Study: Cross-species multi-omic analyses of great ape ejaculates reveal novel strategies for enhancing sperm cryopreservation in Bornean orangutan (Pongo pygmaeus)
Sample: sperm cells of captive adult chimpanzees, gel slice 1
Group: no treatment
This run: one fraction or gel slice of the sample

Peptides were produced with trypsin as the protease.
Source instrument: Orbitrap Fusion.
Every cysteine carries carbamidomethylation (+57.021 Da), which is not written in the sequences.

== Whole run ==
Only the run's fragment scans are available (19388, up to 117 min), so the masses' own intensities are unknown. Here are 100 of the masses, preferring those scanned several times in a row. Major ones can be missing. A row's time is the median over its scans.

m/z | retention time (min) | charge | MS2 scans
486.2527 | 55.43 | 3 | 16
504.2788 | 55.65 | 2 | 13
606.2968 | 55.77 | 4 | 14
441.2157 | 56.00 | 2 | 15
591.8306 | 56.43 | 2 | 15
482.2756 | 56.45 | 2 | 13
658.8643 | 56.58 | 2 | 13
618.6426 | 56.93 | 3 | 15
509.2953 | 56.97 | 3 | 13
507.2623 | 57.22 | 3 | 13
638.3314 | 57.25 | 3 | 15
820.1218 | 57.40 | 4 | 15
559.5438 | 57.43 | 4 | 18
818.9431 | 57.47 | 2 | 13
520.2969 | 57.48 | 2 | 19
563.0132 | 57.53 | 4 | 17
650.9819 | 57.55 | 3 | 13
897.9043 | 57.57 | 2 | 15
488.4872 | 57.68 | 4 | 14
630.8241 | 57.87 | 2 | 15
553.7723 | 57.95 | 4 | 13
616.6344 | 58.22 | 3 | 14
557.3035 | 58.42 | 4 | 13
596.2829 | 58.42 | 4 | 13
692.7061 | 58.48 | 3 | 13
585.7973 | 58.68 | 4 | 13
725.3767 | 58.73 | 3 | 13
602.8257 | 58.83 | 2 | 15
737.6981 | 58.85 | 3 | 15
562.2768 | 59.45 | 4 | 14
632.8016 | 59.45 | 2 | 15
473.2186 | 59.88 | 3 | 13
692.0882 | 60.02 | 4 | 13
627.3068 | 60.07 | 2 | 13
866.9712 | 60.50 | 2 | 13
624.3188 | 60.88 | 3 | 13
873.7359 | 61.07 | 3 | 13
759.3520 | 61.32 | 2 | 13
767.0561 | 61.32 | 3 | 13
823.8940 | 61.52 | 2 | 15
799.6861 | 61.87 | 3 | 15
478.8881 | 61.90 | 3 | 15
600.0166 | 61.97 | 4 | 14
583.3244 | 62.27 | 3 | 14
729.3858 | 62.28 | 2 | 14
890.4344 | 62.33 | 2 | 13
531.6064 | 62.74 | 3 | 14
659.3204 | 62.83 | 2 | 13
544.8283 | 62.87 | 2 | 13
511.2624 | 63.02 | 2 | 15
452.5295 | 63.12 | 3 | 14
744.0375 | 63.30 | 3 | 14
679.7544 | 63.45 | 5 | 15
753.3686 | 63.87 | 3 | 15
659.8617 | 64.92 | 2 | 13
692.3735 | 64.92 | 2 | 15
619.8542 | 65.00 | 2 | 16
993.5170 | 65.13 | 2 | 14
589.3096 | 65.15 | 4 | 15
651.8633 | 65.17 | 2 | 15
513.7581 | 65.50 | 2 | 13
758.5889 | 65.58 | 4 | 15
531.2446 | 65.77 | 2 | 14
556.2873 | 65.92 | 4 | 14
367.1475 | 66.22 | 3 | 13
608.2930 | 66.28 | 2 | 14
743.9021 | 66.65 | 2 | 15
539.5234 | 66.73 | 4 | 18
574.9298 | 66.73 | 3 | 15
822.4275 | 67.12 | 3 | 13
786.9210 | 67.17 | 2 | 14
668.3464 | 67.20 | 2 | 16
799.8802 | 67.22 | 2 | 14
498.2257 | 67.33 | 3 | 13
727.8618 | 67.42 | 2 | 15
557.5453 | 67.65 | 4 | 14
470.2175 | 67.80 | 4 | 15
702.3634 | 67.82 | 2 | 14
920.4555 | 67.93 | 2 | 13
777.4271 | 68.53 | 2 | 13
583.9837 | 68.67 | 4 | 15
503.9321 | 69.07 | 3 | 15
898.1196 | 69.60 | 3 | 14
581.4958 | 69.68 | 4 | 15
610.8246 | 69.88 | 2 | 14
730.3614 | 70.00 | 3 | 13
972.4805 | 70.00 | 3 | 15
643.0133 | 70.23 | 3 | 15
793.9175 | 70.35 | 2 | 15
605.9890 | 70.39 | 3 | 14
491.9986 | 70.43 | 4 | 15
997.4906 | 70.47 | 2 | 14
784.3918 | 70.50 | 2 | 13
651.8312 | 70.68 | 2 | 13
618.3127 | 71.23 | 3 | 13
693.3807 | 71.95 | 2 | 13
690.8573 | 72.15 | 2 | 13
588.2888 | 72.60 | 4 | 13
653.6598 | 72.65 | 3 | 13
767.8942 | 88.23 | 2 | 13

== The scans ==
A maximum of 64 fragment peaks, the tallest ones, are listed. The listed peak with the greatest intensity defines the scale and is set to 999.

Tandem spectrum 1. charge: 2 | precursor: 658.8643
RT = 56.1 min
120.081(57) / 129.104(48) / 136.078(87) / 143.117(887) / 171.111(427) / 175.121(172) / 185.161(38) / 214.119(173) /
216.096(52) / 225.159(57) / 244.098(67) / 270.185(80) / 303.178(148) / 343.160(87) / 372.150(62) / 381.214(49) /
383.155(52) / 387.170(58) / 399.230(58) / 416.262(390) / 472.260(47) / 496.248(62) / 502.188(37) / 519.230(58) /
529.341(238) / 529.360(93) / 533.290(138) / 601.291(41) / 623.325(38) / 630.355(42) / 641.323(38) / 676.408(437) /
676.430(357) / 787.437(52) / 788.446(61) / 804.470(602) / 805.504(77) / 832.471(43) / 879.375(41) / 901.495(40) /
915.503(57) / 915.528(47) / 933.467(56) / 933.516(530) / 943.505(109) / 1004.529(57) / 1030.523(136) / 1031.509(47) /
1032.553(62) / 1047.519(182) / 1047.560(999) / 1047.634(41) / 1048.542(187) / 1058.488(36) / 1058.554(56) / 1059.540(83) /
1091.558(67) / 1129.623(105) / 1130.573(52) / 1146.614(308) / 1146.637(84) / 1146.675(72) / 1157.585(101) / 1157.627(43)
Assignment: GIVNEQFLLQR, probability 99%
Protein: Very long-chain specific acyl-CoA dehydrogenase, mitochondrial (CK820_G0036837, A0A2J8KPY5)
Fragment ions: 175.121 y1 | 303.178 y2 | 416.262 y3 | 529.341 y4 | 676.408 y5 | 804.470 y6 | 933.516 y7 | 1047.560 y8 | 1146.637 y9 | 630.355 y10++ | 171.111 b2 | 270.185 b3 | 641.323 b6 | 901.495 b8 | 399.230 y3-NH3 | 787.437 y6-NH3 | 915.503 y7-H2O | 1030.523 y8-NH3 | 1129.623 y9-NH3 | 496.248 b5-NH3 | 623.325 b6-H2O | 143.117 a2 | 214.119 int. VN | 343.160 int. VNE | 372.150 int. NEQ | 120.081 imm F

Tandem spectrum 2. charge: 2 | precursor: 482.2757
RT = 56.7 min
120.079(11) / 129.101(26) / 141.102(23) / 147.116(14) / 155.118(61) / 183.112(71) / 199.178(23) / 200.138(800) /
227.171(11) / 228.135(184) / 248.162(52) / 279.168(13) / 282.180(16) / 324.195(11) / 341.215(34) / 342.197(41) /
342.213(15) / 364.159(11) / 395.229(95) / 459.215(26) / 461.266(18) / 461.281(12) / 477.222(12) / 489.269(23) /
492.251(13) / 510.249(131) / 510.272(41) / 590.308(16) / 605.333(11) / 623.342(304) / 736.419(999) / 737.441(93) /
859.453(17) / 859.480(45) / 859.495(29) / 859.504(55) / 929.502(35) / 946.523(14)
Assignment: NILIDFTK, probability 99%
Protein: hexokinase (HK1, H2Q206)
Fragment ions: 248.162 y2 | 395.229 y3 | 510.249 y4 | 623.342 y5 | 736.419 y6 | 228.135 b2 | 341.215 b3 | 129.101 y1-H2O | 492.251 y4-H2O | 605.333 y5-H2O | 324.195 b3-NH3 | 200.138 a2 | 489.269 int. LIDF | 120.079 imm F

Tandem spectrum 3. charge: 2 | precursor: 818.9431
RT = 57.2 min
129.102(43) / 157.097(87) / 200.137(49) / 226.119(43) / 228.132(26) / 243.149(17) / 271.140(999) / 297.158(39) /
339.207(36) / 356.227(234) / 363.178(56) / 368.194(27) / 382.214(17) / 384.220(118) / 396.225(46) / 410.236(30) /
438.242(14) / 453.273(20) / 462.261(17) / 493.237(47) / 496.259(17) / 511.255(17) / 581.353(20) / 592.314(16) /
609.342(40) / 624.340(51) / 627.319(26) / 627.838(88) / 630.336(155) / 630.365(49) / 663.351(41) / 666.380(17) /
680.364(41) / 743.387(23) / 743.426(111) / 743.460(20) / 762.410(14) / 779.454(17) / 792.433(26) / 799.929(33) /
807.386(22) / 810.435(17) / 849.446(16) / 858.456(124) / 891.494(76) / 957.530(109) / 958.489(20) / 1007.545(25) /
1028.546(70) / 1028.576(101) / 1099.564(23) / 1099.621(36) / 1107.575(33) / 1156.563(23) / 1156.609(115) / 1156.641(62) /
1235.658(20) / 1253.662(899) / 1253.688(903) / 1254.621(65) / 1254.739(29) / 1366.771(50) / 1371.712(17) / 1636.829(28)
Assignment: GVNLPGAAVDLPAVSEK, probability 99%
Protein: Pyruvate kinase (PKM, A0A2I3TKQ7)
Fragment ions: 462.261 y4 | 630.336 y6 | 743.426 y7 | 858.456 y8 | 957.530 y9 | 1028.576 y10 | 1099.621 y11 | 1156.609 y12 | 1253.662 y13 | 1366.771 y14 | 157.097 b2 | 271.140 b3 | 384.220 b4 | 609.342 b7 | 680.364 b8 | 779.454 b9 | 1007.545 b11 | 1235.658 y13-H2O | 592.314 b7-NH3 | 663.351 b8-NH3 | 762.410 b9-NH3 | 129.102 a2 | 243.149 a3 | 356.227 a4 | 810.435 parent-NH3++ | 200.137 int. NL-CO | 226.119 int. PGA | 228.132 int. NL | 297.158 int. PGAA | 396.225 int. PGAAV

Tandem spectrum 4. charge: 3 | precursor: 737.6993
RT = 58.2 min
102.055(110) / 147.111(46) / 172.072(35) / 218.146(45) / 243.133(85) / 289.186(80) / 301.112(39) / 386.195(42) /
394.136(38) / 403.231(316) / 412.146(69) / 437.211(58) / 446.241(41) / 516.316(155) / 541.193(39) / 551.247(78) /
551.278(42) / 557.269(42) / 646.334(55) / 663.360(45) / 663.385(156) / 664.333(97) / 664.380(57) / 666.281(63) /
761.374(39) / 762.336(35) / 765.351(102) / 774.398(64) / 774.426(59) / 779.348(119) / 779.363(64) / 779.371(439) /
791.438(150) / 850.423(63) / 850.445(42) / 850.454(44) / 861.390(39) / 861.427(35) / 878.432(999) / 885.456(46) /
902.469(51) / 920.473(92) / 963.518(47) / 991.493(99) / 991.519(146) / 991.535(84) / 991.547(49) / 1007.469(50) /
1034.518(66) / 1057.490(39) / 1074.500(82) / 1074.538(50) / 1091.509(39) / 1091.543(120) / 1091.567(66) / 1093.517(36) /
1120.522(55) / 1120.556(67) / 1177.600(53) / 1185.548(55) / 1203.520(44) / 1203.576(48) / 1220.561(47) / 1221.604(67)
Assignment: LGEHNIDVLEGNEQFINAAK, probability 99%
Protein: Trypsin (P00761, Sus scrofa), a common contaminant
Fragment ions: 147.111 y1 | 218.146 y2 | 289.186 y3 | 403.231 y4 | 516.316 y5 | 663.385 y6 | 791.438 y7 | 920.473 y8 | 1034.518 y9 | 1091.543 y10 | 774.398 y14++ | 437.211 b4 | 551.247 b5 | 664.333 b6 | 779.371 b7 | 878.432 b8 | 991.519 b9 | 1120.556 b10 | 1177.600 b11 | 774.426 y7-NH3 | 902.469 y8-H2O | 1074.538 y10-NH3 | 1203.576 y11-NH3 | 646.334 b6-H2O | 762.336 b7-NH3 | 861.427 b8-NH3 | 963.518 a9 | 172.072 int. GN | 243.133 int. LE | 301.112 int. EGN | 446.241 int. FINA | 102.055 imm E

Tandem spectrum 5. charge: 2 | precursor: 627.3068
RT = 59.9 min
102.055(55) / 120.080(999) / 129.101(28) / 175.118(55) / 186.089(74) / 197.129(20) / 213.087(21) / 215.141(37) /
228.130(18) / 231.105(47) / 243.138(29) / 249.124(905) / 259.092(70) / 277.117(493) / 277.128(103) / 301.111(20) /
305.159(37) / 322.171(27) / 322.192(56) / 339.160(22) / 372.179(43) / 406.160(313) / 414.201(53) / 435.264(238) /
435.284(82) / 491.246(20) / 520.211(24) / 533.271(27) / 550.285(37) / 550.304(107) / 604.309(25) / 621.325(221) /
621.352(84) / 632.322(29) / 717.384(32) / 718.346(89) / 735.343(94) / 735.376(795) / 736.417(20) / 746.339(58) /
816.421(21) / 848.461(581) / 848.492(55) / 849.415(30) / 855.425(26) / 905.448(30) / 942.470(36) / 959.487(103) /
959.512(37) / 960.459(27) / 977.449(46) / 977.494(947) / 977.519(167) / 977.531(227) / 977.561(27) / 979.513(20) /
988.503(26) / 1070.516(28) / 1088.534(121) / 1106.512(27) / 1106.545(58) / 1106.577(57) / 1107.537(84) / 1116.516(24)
Assignment: FEELNADLFR, probability 99%
Protein: Heat shock-related 70 kDa protein 2 (HSPA2, A0A2I3STG6)
Fragment ions: 175.118 y1 | 322.192 y2 | 435.264 y3 | 550.304 y4 | 621.325 y5 | 735.376 y6 | 848.461 y7 | 977.494 y8 | 1106.545 y9 | 277.117 b2 | 406.160 b3 | 305.159 y2-NH3 | 533.271 y4-NH3 | 604.309 y5-NH3 | 718.346 y6-NH3 | 959.487 y8-H2O | 1088.534 y9-H2O | 249.124 a2 | 186.089 int. NA | 259.092 int. EE | 301.111 int. NAD | 372.179 int. EEL | 102.055 imm E | 120.080 imm F

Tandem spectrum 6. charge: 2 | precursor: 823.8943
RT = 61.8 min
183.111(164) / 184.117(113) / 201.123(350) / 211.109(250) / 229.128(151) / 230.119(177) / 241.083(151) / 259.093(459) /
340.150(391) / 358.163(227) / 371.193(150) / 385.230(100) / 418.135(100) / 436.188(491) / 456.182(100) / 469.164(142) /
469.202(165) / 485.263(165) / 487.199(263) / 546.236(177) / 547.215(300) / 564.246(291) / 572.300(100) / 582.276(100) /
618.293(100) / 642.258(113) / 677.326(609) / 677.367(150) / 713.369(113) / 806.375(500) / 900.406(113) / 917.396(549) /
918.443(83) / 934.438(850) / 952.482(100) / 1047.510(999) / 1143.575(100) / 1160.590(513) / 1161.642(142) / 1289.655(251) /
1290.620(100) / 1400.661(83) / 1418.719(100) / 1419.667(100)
Assignment: EVEELLQEIQCEK, probability 98%
Protein: Outer dense fiber protein 2 (G2HJV1)
Fragment ions: 436.188 y3 | 564.246 y4 | 677.326 y5 | 806.375 y6 | 934.438 y7 | 1047.510 y8 | 1160.590 y9 | 1289.655 y10 | 358.163 b3 | 487.199 b4 | 713.369 b6 | 546.236 y4-H2O | 547.215 y4-NH3 | 917.396 y7-NH3 | 1143.575 y9-NH3 | 572.300 y9-NH3++ | 1400.661 y11-H2O | 211.109 b2-H2O | 340.150 b3-H2O | 469.202 b4-H2O | 582.276 b5-H2O | 201.123 a2 | 241.083 int. EE-H2O | 259.093 int. EE | 371.193 int. LQE | 485.263 int. EELL

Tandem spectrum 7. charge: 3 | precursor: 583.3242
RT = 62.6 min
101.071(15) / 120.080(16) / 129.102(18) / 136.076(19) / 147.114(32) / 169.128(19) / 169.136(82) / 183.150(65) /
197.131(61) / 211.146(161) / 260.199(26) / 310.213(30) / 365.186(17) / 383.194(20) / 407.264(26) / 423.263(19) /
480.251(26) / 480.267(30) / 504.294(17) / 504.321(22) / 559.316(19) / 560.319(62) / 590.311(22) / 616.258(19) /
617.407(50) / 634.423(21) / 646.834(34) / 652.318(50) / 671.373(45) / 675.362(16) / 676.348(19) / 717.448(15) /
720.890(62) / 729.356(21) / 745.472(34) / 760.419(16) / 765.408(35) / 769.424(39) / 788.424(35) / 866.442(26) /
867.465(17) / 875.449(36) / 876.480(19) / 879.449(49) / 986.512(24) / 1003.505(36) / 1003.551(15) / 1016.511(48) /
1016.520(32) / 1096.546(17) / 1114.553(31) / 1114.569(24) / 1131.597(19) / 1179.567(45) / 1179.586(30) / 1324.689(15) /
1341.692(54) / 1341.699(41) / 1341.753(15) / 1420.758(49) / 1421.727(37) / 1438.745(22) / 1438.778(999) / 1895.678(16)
Assignment: LPVPPLQQSLDHYLK, probability 99%
Protein: Carnitine O-acetyltransferase (CRAT, A0A2I3RYT6)
Fragment ions: 147.114 y1 | 260.199 y2 | 423.263 y3 | 560.319 y4 | 675.362 y5 | 788.424 y6 | 875.449 y7 | 1003.505 y8 | 1131.597 y9 | 1341.699 y11 | 671.373 y11++ | 1438.778 y12 | 480.267 y12+++ | 769.424 y13++ | 211.146 b2 | 310.213 b3 | 407.264 b4 | 504.321 b5 | 617.407 b6 | 745.472 b7 | 129.102 y1-H2O | 986.512 y8-NH3 | 1114.553 y9-NH3 | 1324.689 y11-NH3 | 1420.758 y12-H2O | 1421.727 y12-NH3 | 760.419 y13-H2O++ | 183.150 a2 | 169.136 int. PV-CO | 197.131 int. PV | 101.071 imm Q | 136.076 imm Y

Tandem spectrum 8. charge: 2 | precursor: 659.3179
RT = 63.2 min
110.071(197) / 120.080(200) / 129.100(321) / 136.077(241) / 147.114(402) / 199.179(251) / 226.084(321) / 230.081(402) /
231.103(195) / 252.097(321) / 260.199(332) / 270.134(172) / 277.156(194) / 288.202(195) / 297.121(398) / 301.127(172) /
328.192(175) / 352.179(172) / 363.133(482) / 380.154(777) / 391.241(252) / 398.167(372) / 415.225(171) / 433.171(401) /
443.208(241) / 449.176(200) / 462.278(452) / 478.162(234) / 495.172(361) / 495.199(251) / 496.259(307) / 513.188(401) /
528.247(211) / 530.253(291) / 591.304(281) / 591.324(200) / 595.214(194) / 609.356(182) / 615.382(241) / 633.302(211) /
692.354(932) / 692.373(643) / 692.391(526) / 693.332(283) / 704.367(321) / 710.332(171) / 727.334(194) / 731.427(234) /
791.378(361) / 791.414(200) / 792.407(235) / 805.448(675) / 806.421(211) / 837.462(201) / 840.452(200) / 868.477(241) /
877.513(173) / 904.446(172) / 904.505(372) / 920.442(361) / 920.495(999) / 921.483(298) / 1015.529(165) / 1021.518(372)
Assignment: (-17.03)-QNATDITEAMLK, probability 99%
Protein: AKAP4 isoform 1 (CK820_G0047716, A0A2J8JH75)
Fragment ions: 147.114 y1 | 260.199 y2 | 391.241 y3 | 462.278 y4 | 591.324 y5 | 692.373 y6 | 805.448 y7 | 920.495 y8 | 1021.518 y9 | 226.084 b2 | 297.121 b3 | 398.167 b4 | 513.188 b5 | 727.334 b7 | 380.154 b4-H2O | 415.225 int. ITEA

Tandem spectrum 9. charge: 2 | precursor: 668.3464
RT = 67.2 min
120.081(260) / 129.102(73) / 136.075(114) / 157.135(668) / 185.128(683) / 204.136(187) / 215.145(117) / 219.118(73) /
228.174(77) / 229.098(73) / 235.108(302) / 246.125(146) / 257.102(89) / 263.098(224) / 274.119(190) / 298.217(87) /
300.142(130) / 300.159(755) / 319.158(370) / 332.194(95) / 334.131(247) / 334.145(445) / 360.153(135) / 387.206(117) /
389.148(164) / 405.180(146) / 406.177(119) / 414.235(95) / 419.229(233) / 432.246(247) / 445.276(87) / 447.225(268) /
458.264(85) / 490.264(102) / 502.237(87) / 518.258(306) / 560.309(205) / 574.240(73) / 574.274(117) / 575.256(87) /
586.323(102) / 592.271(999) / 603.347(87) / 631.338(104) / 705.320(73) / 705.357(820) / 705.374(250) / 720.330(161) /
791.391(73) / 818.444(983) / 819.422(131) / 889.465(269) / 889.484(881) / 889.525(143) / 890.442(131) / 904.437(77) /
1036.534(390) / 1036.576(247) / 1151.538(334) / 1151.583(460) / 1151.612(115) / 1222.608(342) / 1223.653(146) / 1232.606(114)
Assignment: LADFALLCLDGK, probability 99%
Protein: Lactotransferrin (CK820_G0005229, A0A2J8PAE9)
Fragment ions: 204.136 y2 | 319.158 y3 | 432.246 y4 | 592.271 y5 | 705.357 y6 | 818.444 y7 | 889.484 y8 | 1036.534 y9 | 1151.583 y10 | 1222.608 y11 | 185.128 b2 | 300.159 b3 | 447.225 b4 | 518.258 b5 | 631.338 b6 | 129.102 y1-H2O | 414.235 y4-H2O | 574.274 y5-H2O | 575.256 y5-NH3 | 157.135 a2 | 419.229 a4 | 490.264 a5 | 603.347 a6 | 246.125 int. LC-CO | 274.119 int. LC | 332.194 int. FAL | 387.206 int. LLC | 389.148 int. CLD | 445.276 int. FALL | 120.081 imm F

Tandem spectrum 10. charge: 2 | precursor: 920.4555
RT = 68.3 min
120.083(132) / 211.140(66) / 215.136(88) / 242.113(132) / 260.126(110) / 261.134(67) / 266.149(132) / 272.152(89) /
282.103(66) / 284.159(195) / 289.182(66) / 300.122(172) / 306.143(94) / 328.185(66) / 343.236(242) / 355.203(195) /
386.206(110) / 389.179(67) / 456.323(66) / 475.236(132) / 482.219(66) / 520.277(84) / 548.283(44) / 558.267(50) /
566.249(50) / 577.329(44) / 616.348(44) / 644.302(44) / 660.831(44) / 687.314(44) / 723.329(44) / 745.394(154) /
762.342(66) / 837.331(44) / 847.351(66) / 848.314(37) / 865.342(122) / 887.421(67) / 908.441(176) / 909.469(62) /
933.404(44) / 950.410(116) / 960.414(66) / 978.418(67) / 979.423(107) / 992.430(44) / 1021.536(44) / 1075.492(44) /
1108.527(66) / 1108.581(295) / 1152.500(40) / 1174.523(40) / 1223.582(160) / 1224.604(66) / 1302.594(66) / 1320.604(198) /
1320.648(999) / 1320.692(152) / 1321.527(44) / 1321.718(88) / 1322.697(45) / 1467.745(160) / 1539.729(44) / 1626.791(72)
Assignment: LTSAFPDSLYECLPVK, probability 99%
Protein: AKAP3 isoform 1 (AKAP3, A0A6D2XEQ1)
Fragment ions: 343.236 y3 | 456.323 y4 | 616.348 y5 | 745.394 y6 | 908.441 y7 | 1021.536 y8 | 1108.581 y9 | 1223.582 y10 | 1320.648 y11 | 660.831 y11++ | 1467.745 y12 | 215.136 b2 | 520.277 b5 | 284.159 b3-H2O | 355.203 b4-H2O | 242.113 int. TSA-H2O | 260.126 int. TSA | 300.122 int. PDS | 306.143 int. SAF | 120.083 imm F

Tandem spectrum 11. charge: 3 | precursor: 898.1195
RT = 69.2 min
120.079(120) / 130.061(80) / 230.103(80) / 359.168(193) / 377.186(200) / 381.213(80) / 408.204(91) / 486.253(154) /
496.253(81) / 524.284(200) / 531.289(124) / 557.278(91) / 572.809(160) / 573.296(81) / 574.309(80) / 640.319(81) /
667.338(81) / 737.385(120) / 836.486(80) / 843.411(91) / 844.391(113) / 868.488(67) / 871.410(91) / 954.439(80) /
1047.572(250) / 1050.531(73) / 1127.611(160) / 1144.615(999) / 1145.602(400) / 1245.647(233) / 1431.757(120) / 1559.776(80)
Assignment: FTQVTPTSLSAQWTPPNVQLTGYR, probability 90%
Protein: Fibronectin (FN1, A0A6D2WFV4)
Fragment ions: 496.253 y4 | 737.385 y6 | 1047.572 y9 | 524.284 y9++ | 1144.615 y10 | 572.809 y10++ | 1245.647 y11 | 1431.757 y12 | 1559.776 y13 | 377.186 b3 | 359.168 b3-H2O | 120.079 imm F

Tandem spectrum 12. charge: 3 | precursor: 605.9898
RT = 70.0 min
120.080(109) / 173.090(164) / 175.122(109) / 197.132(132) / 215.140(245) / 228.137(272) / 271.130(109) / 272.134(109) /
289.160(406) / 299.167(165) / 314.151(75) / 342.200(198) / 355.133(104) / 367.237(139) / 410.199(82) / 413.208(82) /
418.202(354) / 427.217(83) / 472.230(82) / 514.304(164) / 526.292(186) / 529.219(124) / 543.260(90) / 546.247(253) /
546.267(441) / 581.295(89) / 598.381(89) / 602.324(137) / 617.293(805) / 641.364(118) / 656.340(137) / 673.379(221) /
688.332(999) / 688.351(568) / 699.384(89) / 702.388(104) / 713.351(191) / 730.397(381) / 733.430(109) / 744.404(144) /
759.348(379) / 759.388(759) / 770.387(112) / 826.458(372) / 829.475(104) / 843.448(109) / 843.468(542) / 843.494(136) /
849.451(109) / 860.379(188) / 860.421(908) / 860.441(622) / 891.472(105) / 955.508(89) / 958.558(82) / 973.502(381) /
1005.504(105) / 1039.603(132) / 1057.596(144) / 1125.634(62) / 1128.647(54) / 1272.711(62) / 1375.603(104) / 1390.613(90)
Assignment: VQGQLFGILTAAAQEGGR, probability 99%
Protein: Mitochondria-eating protein (CK820_G0003170, A0A803KL28)
Fragment ions: 175.122 y1 | 289.160 y3 | 418.202 y4 | 546.267 y5 | 617.293 y6 | 688.332 y7 | 759.388 y8 | 860.421 y9 | 973.502 y10 | 702.388 y14++ | 228.137 b2 | 413.208 b4 | 526.292 b5 | 673.379 b6 | 730.397 b7 | 843.468 b8 | 1057.596 b10 | 1128.647 b11 | 272.134 y3-NH3 | 955.508 y10-H2O | 656.340 b6-NH3 | 713.351 b7-NH3 | 826.458 b8-NH3 | 1039.603 b10-H2O | 173.090 int. TA | 215.140 int. LT | 120.080 imm F

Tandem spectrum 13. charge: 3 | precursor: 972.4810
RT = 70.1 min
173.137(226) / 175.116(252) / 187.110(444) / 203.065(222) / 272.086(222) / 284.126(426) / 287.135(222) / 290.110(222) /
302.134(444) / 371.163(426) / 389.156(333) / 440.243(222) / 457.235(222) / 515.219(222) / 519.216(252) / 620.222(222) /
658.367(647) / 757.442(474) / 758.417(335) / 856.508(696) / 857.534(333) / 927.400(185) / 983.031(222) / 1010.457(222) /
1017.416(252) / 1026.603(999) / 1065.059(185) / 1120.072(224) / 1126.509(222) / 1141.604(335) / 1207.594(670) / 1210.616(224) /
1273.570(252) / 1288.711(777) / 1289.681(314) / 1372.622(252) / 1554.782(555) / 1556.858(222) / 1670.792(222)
Assignment: VSDSISAQYPVVDHEFDAVVVGAGGAGLR, probability 90%
Protein: Succinate dehydrogenase [ubiquinone] flavoprotein subunit, mitochondrial (SDHA, K7BP66)
Fragment ions: 175.116 y1 | 658.367 y8 | 757.442 y9 | 856.508 y10 | 1026.603 y12 | 1288.711 y14 | 1554.782 y16 | 983.031 y20++ | 1207.594 y24++ | 187.110 b2 | 302.134 b3 | 1120.072 y22-NH3++ | 284.126 b3-H2O | 371.163 b4-H2O | 203.065 int. SD | 287.135 int. SAQ

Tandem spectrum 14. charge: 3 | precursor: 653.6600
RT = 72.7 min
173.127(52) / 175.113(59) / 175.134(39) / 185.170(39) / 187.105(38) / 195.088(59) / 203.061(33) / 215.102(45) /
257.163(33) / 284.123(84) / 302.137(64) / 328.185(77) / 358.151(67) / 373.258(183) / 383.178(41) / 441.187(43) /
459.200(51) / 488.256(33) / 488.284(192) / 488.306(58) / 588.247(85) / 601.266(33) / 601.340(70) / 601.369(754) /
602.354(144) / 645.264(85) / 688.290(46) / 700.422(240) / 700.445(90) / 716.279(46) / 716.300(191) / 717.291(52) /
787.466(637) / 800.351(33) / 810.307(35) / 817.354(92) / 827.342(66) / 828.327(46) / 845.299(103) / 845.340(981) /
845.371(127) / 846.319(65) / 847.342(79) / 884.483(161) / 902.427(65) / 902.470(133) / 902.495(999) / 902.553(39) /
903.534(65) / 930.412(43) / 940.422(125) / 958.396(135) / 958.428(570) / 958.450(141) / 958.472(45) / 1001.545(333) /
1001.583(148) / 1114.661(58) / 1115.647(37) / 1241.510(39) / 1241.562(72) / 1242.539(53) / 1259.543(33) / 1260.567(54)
Assignment: GHYTEGAELVDSVLDVVR, probability 99%
Protein: Tubulin beta chain (TUBB, Q7JJU6)
Fragment ions: 373.258 y3 | 488.284 y4 | 601.369 y5 | 700.445 y6 | 787.466 y7 | 902.495 y8 | 1001.545 y9 | 1114.661 y10 | 195.088 b2 | 358.151 b3 | 459.200 b4 | 588.247 b5 | 645.264 b6 | 716.300 b7 | 845.340 b8 | 958.428 b9 | 1259.543 b12 | 257.163 y2-NH3 | 884.483 y8-H2O | 441.187 b4-H2O | 827.342 b8-H2O | 940.422 b9-H2O | 1241.562 b12-H2O | 817.354 a8 | 215.102 int. VD | 284.123 int. VDS-H2O | 302.137 int. VDS | 328.185 int. LVD

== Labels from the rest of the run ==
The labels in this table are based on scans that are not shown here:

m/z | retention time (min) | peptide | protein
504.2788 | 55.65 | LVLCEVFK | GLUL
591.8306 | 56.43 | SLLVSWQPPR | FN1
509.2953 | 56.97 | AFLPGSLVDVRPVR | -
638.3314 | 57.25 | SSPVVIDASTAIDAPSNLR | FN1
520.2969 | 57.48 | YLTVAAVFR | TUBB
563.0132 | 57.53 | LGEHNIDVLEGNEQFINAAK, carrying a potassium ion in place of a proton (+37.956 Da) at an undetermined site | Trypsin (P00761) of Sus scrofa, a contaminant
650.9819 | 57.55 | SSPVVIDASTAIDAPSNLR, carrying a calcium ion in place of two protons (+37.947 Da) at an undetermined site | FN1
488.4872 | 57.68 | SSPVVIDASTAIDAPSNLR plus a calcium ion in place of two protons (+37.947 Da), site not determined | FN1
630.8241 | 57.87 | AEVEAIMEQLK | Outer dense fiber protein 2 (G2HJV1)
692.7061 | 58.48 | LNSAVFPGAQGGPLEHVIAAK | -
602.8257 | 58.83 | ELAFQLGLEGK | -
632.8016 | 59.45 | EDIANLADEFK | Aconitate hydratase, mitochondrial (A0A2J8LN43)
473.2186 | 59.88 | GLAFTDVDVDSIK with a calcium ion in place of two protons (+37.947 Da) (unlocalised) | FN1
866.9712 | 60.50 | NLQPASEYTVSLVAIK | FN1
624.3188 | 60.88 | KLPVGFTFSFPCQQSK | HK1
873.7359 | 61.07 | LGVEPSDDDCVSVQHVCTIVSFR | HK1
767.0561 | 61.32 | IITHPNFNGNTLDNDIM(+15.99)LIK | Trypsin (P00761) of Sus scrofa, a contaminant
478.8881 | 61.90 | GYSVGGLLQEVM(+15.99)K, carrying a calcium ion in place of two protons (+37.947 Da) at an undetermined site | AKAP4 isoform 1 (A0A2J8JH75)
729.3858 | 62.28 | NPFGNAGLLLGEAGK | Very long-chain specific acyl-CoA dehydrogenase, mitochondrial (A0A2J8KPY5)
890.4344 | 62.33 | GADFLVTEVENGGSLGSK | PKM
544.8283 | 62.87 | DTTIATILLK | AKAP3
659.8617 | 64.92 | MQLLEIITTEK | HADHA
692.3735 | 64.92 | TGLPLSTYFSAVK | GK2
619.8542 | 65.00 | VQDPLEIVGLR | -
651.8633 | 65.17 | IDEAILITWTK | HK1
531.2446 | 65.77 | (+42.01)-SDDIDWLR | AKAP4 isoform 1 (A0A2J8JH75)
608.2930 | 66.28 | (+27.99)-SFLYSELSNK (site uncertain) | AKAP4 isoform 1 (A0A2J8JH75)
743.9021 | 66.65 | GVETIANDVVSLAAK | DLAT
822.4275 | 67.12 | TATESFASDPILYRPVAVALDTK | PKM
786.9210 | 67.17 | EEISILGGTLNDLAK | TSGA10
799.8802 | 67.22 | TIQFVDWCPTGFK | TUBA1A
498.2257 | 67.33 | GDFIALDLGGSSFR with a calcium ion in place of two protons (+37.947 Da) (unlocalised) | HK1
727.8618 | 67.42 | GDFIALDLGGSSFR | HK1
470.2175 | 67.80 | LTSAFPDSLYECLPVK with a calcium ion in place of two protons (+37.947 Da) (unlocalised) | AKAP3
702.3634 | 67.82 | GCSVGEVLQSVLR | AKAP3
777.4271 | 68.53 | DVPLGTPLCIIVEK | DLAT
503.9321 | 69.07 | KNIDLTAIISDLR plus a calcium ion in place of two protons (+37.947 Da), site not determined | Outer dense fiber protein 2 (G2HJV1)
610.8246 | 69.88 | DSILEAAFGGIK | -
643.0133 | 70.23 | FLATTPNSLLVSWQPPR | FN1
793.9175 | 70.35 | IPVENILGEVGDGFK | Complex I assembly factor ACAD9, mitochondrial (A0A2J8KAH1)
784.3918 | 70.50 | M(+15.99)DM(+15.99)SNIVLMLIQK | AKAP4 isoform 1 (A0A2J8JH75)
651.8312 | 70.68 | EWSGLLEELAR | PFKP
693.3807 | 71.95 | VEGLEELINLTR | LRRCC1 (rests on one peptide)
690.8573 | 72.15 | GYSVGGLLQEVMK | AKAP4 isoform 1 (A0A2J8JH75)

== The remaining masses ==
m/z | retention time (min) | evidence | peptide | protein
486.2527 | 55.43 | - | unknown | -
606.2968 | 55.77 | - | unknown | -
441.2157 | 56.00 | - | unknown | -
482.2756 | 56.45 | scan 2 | NILIDFTK | HK1
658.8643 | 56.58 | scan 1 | GIVNEQFLLQR | Very long-chain specific acyl-CoA dehydrogenase, mitochondrial (A0A2J8KPY5)
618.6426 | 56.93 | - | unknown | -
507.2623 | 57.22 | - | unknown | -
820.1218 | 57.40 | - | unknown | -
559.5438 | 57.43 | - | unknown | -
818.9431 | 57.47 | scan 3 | GVNLPGAAVDLPAVSEK | PKM
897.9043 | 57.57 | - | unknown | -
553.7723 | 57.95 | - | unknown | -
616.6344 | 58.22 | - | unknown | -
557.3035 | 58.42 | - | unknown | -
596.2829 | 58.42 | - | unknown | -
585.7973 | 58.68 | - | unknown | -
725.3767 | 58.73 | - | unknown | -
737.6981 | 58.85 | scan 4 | LGEHNIDVLEGNEQFINAAK | Trypsin (P00761) of Sus scrofa, a contaminant
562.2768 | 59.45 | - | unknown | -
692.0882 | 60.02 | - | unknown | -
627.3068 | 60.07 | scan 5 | FEELNADLFR | HSPA2
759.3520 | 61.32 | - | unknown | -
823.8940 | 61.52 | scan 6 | EVEELLQEIQCEK | Outer dense fiber protein 2 (G2HJV1)
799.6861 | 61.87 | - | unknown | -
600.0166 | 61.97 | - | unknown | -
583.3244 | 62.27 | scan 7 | LPVPPLQQSLDHYLK | CRAT
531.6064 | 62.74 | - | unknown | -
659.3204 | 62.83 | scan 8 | (-17.03)-QNATDITEAMLK | AKAP4 isoform 1 (A0A2J8JH75)
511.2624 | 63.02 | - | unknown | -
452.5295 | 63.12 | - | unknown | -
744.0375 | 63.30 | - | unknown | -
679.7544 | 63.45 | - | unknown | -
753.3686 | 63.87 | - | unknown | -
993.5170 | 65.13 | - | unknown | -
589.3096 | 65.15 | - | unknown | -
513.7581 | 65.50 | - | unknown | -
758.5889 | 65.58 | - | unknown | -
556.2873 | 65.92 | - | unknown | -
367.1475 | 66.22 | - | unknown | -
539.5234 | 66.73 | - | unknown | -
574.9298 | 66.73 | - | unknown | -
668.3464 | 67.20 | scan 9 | LADFALLCLDGK | Lactotransferrin (A0A2J8PAE9)
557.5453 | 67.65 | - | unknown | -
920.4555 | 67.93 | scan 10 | LTSAFPDSLYECLPVK | AKAP3
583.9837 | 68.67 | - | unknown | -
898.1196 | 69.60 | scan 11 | FTQVTPTSLSAQWTPPNVQLTGYR | FN1
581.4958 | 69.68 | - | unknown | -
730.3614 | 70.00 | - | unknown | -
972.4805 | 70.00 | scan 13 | VSDSISAQYPVVDHEFDAVVVGAGGAGLR | SDHA
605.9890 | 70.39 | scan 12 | VQGQLFGILTAAAQEGGR | Mitochondria-eating protein (A0A803KL28)
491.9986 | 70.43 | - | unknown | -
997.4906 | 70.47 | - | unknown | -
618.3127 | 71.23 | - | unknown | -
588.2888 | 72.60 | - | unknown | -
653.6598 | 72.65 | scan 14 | GHYTEGAELVDSVLDVVR | TUBB
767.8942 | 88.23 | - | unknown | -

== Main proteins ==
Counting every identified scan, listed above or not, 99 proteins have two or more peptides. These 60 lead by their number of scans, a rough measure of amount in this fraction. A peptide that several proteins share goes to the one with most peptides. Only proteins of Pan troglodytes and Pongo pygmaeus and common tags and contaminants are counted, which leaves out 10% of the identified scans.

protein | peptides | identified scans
AKAP4 isoform 1 (CK820_G0047716, A0A2J8JH75) | 27 | 914
Fibronectin (FN1, A0A6D2WFV4) | 28 | 424
Outer dense fiber protein 2 (G2HJV1) | 14 | 408
AKAP3 isoform 1 (AKAP3, A0A6D2XEQ1) | 12 | 327
Tubulin alpha-1A chain (TUBA1A, A5A6J1) | 9 | 242
Albumin (ALB, H2RBT1) | 12 | 200
hexokinase (HK1, H2Q206) | 14 | 185
Pyruvate kinase (PKM, A0A2I3TKQ7) | 8 | 136
Very long-chain specific acyl-CoA dehydrogenase, mitochondrial (CK820_G0036837, A0A2J8KPY5) | 10 | 123
Aconitate hydratase, mitochondrial (CK820_G0027527, A0A2J8LN43) | 9 | 117
Lactotransferrin (CK820_G0005229, A0A2J8PAE9) | 8 | 99
60 kDa heat shock protein, mitochondrial (HSPD1, K7D0W0) | 8 | 96
Trifunctional enzyme subunit alpha, mitochondrial (HADHA, H2QHK4) | 8 | 87
Calicin (CCIN, H2R6P2) | 9 | 81
FSIP2 isoform 1 (CK820_G0001697, A0A2J8PRQ1) | 12 | 80
Acetyltransferase component of pyruvate dehydrogenase complex (DLAT, K7CCG1) | 7 | 78
Glyceraldehyde-3-phosphate dehydrogenase (GAPDHS, H2QG30) | 4 | 73
Heat shock-related 70 kDa protein 2 (HSPA2, A0A2I3STG6) | 7 | 63
Dpy-19-like 2 (DPY19L2, H2Q6D7) | 5 | 62
Keratin, type II cytoskeletal 1 (KRT1, A5A6M6) | 4 | 60
Tubulin beta chain (TUBB, Q7JJU6) | 5 | 55
Trypsin (P00761, Sus scrofa), a common contaminant | 3 | 52
Succinate dehydrogenase [ubiquinone] flavoprotein subunit, mitochondrial (SDHA, K7BP66) | 4 | 49
DNAH8 isoform 1 (CK820_G0007136, A0A2J8NZF7) | 17 | 48
Heat shock 70 kDa protein 1-like (CK820_G0006881, A0A2J8NY09) | 5 | 47
2-oxoglutarate dehydrogenase complex component E1 (OGDH, A0A6D2XF61) | 7 | 45
Semenogelin I isoform a preproprotein (SEMG1, A4K2P2) | 2 | 43
Glutathione S-transferase (CK820_G0043735, A0A6D2X6L8) | 5 | 41
Dynein axonemal heavy chain 17 (DNAH17, A0A2I3TJ66) | 10 | 34
ATP-dependent 6-phosphofructokinase (PFKP, A0A2I3TQE1) | 6 | 32
Long-chain-fatty-acid--CoA ligase (CK820_G0031730, K7AD39) | 6 | 31
Succinyl-CoA:3-ketoacid-coenzyme A transferase (G2HGY4) | 5 | 29
glycerol kinase (GK2, H2RF88) | 4 | 29
Carnitine O-acetyltransferase (CRAT, A0A2I3RYT6) | 3 | 29
SERPINA5 isoform 1 (SERPINA5, A0A6D2Y2U2) | 3 | 29
Testis specific 10 (TSGA10, H2R2D3) | 2 | 27
Heat shock protein HSP 90-alpha (HSP90AA1, A5A6K9) | 5 | 26
Phosphoglycerate kinase (CK820_G0007374, A0A2J8P0U4) | 3 | 26
Long-chain-fatty-acid--CoA ligase (ACSL6, G2HEM6) | 5 | 25
Glutamine synthetase (GLUL, H2Q0Q5) | 2 | 23
Importin 4 (IPO4, K7B1U7) | 5 | 22
Carnitine O-palmitoyltransferase 1, muscle isoform (CK820_G0049014, A0A2J8JBH9) | 3 | 22
Solute carrier family 25 (Mitochondrial carrier, Aralar), member 12 (SLC25A12, H2QIZ2) | 7 | 21
Isoleucine--tRNA ligase, mitochondrial (IARS2, H2Q157) | 5 | 21
Fatty-acid amide hydrolase 1 (FAAH, A0A6D2WEJ9) | 4 | 21
Complex I assembly factor ACAD9, mitochondrial (CK820_G0040044, A0A2J8KAH1) | 3 | 20
Calcium-binding tyrosine phosphorylation-regulated protein (CABYR, A0A6D2Y3N8) | 2 | 20
NUP210L isoform 1 (CK820_G0045220, A0A2J8Q3B2) | 4 | 19
CAND1 isoform 3 (CK820_G0042587, A0A2J8K074) | 4 | 19
glycerol kinase (GK3, A0A2I3RI51) | 3 | 19
EF-hand domain-containing protein 1 (EFHC1, A0A6D2XWQ6) | 4 | 18
Extracellular matrix protein 1 (CK820_G0046953, A0A2J8JJ71) | 3 | 18
Mitochondria-eating protein (CK820_G0003170, A0A803KL28) | 2 | 18
Chaperonin containing TCP1 subunit 6B (CCT6B, A0A2I3SLB2) | 5 | 17
Keratin 2 (KRT2, H2RBA1) | 2 | 15
T-complex protein 1 subunit gamma (CCT3, G2HJ25) | 2 | 15
L-lactate dehydrogenase (CK820_G0005636, A0A2J8P4T8) | 3 | 14
T0129055 isoform 1 (CK820_G0036807, A0A2J8KPM7) | 2 | 13
phosphopyruvate hydratase (ENO1, G2HFA5) | 2 | 13
Chromosome 7 open reading frame 31 (SPMIP4, H2QUA5) | 2 | 12